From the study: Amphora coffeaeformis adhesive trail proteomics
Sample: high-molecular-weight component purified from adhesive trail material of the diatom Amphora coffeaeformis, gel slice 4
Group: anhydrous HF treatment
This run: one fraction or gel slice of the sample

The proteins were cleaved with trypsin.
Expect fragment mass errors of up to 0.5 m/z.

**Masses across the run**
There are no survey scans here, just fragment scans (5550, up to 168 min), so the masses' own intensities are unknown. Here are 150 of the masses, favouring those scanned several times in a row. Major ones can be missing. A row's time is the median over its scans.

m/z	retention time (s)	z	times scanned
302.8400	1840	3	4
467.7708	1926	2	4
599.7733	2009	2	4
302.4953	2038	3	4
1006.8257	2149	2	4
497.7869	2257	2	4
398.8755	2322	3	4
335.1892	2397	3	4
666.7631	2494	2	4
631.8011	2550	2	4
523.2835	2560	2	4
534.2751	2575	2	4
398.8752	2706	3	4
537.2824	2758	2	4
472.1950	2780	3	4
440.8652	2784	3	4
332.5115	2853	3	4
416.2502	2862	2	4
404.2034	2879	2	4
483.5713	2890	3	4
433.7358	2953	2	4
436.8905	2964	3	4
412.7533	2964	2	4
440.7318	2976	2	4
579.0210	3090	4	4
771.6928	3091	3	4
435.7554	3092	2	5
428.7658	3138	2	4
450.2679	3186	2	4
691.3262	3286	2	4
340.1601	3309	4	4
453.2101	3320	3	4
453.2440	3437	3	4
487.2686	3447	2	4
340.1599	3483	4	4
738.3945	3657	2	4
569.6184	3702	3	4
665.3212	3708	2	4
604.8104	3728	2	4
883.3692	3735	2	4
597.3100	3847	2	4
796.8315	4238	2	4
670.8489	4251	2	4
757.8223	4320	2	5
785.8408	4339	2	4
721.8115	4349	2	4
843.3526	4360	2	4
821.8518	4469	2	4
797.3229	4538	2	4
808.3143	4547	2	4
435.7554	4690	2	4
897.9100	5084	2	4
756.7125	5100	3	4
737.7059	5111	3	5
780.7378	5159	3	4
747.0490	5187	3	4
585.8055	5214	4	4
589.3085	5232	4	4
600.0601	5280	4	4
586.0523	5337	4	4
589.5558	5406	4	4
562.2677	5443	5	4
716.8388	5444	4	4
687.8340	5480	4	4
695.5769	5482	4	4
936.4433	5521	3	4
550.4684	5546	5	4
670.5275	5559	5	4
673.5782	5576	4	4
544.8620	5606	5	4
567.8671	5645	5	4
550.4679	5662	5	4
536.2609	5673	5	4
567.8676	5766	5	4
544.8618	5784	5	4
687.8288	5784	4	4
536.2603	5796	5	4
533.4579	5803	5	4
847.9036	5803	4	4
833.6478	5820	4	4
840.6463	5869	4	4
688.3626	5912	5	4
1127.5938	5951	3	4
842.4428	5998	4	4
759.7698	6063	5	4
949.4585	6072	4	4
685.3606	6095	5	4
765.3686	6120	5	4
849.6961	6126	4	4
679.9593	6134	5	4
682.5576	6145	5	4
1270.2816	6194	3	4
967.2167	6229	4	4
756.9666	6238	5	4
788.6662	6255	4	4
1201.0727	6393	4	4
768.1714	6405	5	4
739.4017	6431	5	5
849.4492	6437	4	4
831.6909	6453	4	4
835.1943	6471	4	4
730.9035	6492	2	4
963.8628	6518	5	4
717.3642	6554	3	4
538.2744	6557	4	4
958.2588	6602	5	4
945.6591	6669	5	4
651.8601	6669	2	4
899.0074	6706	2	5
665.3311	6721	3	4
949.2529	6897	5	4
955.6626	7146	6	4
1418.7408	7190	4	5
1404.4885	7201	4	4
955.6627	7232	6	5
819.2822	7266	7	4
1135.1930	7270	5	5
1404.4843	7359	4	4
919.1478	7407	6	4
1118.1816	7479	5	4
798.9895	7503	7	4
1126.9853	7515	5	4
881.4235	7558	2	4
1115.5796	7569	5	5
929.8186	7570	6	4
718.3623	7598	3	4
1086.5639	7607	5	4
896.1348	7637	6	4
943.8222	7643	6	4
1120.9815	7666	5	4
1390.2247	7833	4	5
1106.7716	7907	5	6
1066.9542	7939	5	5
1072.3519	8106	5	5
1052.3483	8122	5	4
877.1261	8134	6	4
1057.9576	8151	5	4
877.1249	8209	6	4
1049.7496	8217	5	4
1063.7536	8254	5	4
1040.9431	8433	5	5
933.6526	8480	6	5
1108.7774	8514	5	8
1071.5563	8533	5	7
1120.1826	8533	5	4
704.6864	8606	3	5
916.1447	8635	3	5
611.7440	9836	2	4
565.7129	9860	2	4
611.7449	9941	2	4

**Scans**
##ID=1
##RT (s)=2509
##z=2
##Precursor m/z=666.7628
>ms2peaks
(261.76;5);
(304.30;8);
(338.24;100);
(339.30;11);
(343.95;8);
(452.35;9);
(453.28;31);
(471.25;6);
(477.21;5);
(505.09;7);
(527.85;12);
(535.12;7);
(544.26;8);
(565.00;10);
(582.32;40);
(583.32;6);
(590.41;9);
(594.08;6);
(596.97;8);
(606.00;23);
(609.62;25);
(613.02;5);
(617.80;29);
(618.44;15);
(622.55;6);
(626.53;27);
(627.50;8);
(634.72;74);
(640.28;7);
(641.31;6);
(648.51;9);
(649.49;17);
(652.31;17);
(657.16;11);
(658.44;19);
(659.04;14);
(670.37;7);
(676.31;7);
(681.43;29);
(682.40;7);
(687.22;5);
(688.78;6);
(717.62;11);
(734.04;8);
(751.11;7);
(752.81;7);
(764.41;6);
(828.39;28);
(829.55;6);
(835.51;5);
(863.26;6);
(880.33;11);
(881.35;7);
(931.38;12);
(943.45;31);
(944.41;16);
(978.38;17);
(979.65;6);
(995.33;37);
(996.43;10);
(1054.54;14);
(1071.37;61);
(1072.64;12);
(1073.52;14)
Matches:
1) NM(ox)QDM(ox)VEDYR: 99%
Source protein: Keratin, type II cytoskeletal 1 (KRT1, P04264, Homo sapiens) (or a close relative), a common contaminant
Annotated peaks:
- 338.24: y2
- 453.28: y3
- 477.21: a4
- 505.09: b4
- 582.32: y4
- 583.32: y4 iso1
- 652.31: b5
- 681.43: y5
- 682.40: y5 iso1
- 828.39: y6
- 829.55: y6 iso1
- 863.26: b7-NH3
- 880.33: b7
- 881.35: b7 iso1
- 943.45: y7
- 944.41: y7 iso1
- 978.38: b8-NH3
- 995.33: b8
- 996.43: b8 iso1
- 1071.37: y8

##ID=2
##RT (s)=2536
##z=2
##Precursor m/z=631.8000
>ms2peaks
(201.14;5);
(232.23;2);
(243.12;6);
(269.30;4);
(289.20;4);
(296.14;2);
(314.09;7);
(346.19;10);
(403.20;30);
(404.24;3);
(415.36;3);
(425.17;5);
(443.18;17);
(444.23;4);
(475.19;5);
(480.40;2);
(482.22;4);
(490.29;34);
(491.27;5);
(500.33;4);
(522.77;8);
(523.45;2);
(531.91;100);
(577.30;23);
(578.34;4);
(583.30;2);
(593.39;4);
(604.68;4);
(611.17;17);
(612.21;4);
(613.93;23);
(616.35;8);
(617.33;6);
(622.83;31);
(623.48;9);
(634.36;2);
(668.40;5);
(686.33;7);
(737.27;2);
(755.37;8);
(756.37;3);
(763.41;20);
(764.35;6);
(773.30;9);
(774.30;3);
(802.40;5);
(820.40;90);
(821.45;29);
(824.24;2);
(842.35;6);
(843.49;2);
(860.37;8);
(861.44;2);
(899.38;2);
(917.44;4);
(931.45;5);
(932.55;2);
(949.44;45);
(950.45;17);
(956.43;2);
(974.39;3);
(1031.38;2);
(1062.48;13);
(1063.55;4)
Matches:
1) SLLEGEGSSGGGGR: 99%
Source protein: Keratin, type I cytoskeletal 10 (KRT10, P13645, Homo sapiens) (or a close relative), a common contaminant
Annotated peaks:
- 201.14: b2
- 232.23: y2
- 289.20: y3
- 296.14: b3-H2O
- 314.09: b3
- 346.19: y4
- 403.20: y5
- 404.24: y5 iso1
- 425.17: b4-H2O
- 443.18: b4
- 444.23: b4 iso1
- 475.19: y11 2+
- 482.22: b5-H2O
- 490.29: y6
- 491.27: y6 iso1
- 500.33: b5
- 531.91: y12 2+
- 577.30: y7
- 578.34: y7 iso1
- 611.17: b6-H2O
- 612.21: b6-H2O iso1
- 616.35: y8-H2O
- 622.83: precursor-H2O 2+
- 634.36: y8
- 668.40: b7-H2O
- 686.33: b7
- 755.37: b8-H2O
- 756.37: b8-H2O iso1
- 763.41: y9
- 764.35: y9 iso1
- 773.30: b8
- 774.30: b8 iso1
- 802.40: y10-H2O
- 820.40: y10
- 821.45: y10 iso1
- 842.35: b9-H2O
- 843.49: b9-H2O iso1
- 860.37: b9
- 861.44: b9 iso1
- 899.38: b10-H2O
- 917.44: b10
- 931.45: y11-H2O
- 932.55: y11-H2O iso1
- 949.44: y11
- 950.45: y11 iso1
- 956.43: b11-H2O
- 974.39: b11
- 1031.38: b12
- 1062.48: y12
- 1063.55: y12 iso1

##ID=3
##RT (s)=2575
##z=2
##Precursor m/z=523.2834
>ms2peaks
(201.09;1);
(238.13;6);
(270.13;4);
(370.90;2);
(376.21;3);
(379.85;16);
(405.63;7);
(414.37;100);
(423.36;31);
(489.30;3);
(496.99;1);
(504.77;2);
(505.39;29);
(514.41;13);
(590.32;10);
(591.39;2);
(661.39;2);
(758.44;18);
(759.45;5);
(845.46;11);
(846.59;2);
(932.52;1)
Matches:
1) LSSPATLNSR: 99%
Source protein: Trypsin (P00761, Sus scrofa), a common contaminant
Annotated peaks:
- 201.09: b2
- 270.13: b3-H2O
- 376.21: y3
- 379.85: y7 2+
- 414.37: y8-H2O 2+
- 423.36: y8 2+
- 489.30: y4
- 514.41: precursor-H2O 2+
- 590.32: y5
- 591.39: y5 iso1
- 661.39: y6
- 758.44: y7
- 759.45: y7 iso1
- 845.46: y8
- 846.59: y8 iso1
- 932.52: y9

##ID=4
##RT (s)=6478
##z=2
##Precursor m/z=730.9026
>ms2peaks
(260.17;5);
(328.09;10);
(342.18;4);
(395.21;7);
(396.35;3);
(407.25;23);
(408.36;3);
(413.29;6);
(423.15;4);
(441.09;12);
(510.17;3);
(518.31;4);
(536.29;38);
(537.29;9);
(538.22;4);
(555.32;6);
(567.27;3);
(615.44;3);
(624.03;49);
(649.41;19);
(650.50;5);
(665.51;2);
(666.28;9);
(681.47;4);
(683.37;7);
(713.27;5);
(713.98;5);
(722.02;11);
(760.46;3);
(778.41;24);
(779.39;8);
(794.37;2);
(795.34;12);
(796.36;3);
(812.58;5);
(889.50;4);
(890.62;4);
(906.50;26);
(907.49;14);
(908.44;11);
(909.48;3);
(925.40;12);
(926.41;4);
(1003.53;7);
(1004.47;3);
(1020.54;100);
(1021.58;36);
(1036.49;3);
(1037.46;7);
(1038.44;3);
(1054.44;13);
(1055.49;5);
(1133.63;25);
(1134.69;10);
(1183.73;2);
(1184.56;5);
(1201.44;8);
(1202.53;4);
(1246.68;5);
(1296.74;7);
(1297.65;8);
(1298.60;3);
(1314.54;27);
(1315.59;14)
Matches:
1) VDLLNQEIEFLK: 99%
Source protein: Keratin, type II cytoskeletal 2 epidermal (KRT2, P35908, Homo sapiens) (or a close relative), a common contaminant
Annotated peaks:
- 260.17: y2
- 328.09: b3
- 407.25: y3
- 408.36: y3 iso1
- 413.29: a4
- 423.15: b4-H2O
- 441.09: b4
- 518.31: y4-H2O
- 536.29: y4
- 555.32: b5
- 567.27: y9 2+
- 624.03: y10 2+
- 649.41: y5
- 650.50: y5 iso1
- 666.28: b6-NH3
- 681.47: y11 2+
- 683.37: b6
- 722.02: precursor-H2O 2+
- 760.46: y6-H2O
- 778.41: y6
- 779.39: y6 iso1
- 794.37: b7-H2O
- 795.34: b7-NH3
- 796.36: b7-NH3 iso1
- 889.50: y7-NH3
- 906.50: y7
- 925.40: b8
- 926.41: b8 iso1
- 1003.53: y8-NH3
- 1004.47: y8-NH3 iso1
- 1020.54: y8
- 1021.58: y8 iso1
- 1036.49: b9-H2O
- 1037.46: b9-NH3
- 1038.44: b9-NH3 iso1
- 1054.44: b9
- 1055.49: b9 iso1
- 1133.63: y9
- 1134.69: y9 iso1
- 1184.56: b10-NH3
- 1201.44: b10
- 1202.53: b10 iso1
- 1246.68: y10
- 1296.74: b11-H2O
- 1297.65: b11-NH3
- 1298.60: b11-NH3 iso1
- 1314.54: b11
- 1315.59: b11 iso1

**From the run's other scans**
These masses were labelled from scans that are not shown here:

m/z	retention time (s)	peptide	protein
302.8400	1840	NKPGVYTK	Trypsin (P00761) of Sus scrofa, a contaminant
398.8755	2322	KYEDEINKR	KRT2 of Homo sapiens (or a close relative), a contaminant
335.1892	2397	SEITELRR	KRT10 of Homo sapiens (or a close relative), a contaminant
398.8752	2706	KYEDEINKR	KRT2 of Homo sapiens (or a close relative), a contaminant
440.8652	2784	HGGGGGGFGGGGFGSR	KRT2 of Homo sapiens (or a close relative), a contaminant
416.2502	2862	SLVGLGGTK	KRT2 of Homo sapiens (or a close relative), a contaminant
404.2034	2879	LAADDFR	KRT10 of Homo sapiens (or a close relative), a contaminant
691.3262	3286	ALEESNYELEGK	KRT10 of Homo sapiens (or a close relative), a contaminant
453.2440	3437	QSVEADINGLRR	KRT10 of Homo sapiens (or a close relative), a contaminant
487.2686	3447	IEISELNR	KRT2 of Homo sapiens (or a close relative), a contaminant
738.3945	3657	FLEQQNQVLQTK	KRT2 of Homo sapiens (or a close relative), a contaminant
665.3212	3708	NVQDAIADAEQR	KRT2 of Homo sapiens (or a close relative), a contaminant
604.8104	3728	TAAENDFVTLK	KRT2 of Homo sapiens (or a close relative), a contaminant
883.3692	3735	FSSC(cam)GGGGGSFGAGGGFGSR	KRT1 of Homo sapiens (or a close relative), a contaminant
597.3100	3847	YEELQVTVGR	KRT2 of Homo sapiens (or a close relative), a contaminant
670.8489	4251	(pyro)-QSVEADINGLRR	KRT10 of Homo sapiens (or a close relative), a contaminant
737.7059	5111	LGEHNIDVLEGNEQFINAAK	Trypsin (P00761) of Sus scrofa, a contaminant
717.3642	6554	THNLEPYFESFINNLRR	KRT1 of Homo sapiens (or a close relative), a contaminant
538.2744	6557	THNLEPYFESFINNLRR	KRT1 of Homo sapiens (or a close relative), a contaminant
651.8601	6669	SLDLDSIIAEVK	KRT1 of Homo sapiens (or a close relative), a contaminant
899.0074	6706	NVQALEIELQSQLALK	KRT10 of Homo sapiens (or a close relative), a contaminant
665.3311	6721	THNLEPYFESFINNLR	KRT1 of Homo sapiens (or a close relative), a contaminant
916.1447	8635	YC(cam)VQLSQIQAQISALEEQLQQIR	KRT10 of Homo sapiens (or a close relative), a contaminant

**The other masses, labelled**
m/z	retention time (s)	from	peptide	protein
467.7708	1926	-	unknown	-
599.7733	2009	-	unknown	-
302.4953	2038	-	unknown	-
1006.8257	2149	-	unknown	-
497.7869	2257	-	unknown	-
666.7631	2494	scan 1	NM(ox)QDM(ox)VEDYR	KRT1 of Homo sapiens (or a close relative), a contaminant
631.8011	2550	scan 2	SLLEGEGSSGGGGR	KRT10 of Homo sapiens (or a close relative), a contaminant
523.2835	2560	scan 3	LSSPATLNSR	Trypsin (P00761) of Sus scrofa, a contaminant
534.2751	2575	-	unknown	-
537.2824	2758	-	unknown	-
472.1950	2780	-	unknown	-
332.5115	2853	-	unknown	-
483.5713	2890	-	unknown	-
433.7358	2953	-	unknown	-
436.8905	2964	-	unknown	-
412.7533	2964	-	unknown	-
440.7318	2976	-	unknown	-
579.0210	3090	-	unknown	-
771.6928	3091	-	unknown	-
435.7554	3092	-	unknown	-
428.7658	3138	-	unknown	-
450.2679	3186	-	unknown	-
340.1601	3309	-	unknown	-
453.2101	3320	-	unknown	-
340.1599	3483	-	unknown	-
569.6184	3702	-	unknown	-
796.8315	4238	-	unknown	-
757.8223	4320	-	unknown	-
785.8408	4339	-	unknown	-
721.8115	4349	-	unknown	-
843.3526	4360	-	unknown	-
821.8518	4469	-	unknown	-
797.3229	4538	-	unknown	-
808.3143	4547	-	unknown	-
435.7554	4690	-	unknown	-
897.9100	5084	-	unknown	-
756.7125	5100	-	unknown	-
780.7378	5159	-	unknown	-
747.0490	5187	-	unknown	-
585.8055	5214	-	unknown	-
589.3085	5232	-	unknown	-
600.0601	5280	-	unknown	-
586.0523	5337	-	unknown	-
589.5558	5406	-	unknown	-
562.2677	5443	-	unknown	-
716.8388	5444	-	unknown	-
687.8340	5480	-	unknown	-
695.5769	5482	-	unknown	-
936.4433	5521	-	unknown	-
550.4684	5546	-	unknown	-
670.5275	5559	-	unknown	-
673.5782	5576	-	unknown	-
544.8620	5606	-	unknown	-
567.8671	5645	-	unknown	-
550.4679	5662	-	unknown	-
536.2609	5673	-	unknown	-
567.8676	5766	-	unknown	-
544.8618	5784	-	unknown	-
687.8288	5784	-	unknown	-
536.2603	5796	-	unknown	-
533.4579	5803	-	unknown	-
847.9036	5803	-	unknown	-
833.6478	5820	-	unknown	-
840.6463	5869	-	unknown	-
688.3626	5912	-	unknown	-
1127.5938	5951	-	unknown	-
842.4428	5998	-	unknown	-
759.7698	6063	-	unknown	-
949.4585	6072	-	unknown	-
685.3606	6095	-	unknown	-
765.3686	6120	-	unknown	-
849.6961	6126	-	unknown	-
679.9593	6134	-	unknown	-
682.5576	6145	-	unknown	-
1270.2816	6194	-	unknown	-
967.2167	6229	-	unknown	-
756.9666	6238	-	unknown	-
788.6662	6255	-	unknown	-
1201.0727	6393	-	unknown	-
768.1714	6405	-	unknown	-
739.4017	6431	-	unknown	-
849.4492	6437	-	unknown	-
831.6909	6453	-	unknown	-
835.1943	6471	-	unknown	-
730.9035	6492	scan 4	VDLLNQEIEFLK	KRT2 of Homo sapiens (or a close relative), a contaminant
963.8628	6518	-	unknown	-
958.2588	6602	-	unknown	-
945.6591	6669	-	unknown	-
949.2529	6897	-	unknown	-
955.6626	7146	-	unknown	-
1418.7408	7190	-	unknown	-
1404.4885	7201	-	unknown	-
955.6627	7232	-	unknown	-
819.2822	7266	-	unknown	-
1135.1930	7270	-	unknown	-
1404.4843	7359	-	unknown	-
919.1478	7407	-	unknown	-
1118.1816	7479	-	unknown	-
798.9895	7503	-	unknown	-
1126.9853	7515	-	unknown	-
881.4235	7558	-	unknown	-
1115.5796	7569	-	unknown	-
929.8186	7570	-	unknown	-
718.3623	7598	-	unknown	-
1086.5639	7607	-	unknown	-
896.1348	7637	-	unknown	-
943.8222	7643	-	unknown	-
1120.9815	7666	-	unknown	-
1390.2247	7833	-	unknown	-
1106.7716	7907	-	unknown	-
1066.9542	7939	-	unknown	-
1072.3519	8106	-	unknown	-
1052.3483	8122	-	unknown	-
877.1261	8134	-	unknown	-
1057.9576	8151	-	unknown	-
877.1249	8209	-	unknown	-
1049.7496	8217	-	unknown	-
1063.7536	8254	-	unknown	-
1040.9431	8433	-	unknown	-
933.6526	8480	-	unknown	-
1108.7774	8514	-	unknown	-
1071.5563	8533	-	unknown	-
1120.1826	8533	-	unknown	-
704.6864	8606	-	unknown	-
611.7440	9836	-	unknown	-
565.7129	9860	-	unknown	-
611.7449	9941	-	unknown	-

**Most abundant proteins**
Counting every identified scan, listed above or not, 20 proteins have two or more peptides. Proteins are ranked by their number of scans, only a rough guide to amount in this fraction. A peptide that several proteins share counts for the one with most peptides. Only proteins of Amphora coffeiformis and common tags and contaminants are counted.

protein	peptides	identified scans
Keratin, type II cytoskeletal 2 epidermal (KRT2, P35908, Homo sapiens), a common contaminant	52	196
Keratin, type I cytoskeletal 10 (KRT10, P13645, Homo sapiens), a common contaminant	36	186
Trypsin (P00761, Sus scrofa), a common contaminant	15	121
Keratin, type II cytoskeletal 1 (KRT1, P04264, Homo sapiens), a common contaminant	39	108
Keratin, type I cytoskeletal 14 (KRT14, P02533, Homo sapiens), a common contaminant	18	27
Keratin, type II cytoskeletal 5 (KRT5, P13647, Homo sapiens), a common contaminant	18	24
Keratin, type I cytoskeletal 9 (KRT9, P35527, Homo sapiens), a common contaminant	16	23
Desmoglein-1 (DSG1, Q02413, Homo sapiens), a common contaminant	10	10
Albumin (ALB, P02769, Bos taurus), a common contaminant	9	10
VWFD domain-containing protein (A0A516EZ61)	6	7
Keratin, type I cytoskeletal 16 (KRT16, P08779, Homo sapiens), a common contaminant	5	5
VWFD domain-containing protein (A0A516EZ46)	5	5
VWFD domain-containing protein (A0A516EZ43)	4	4
Keratin, type II cytoskeletal 6A (KRT6A, P02538, Homo sapiens), a common contaminant	3	3
Filaggrin-2 (FLG2, Q5D862, Homo sapiens), a common contaminant	3	3
VWFD domain-containing protein (A0A516EZ45)	2	3
Dermcidin (DCD, P81605, Homo sapiens), a common contaminant	2	2
ATP synthase subunit beta (ACOF00016_LOCUS10512, A0A7S3P4X2)	2	2
Histone H4 (ACOF00016_LOCUS1376, A0A7S3KWS3)	2	2
Histone H2B (ACOF00016_LOCUS1373, A0A6S8JC38)	2	2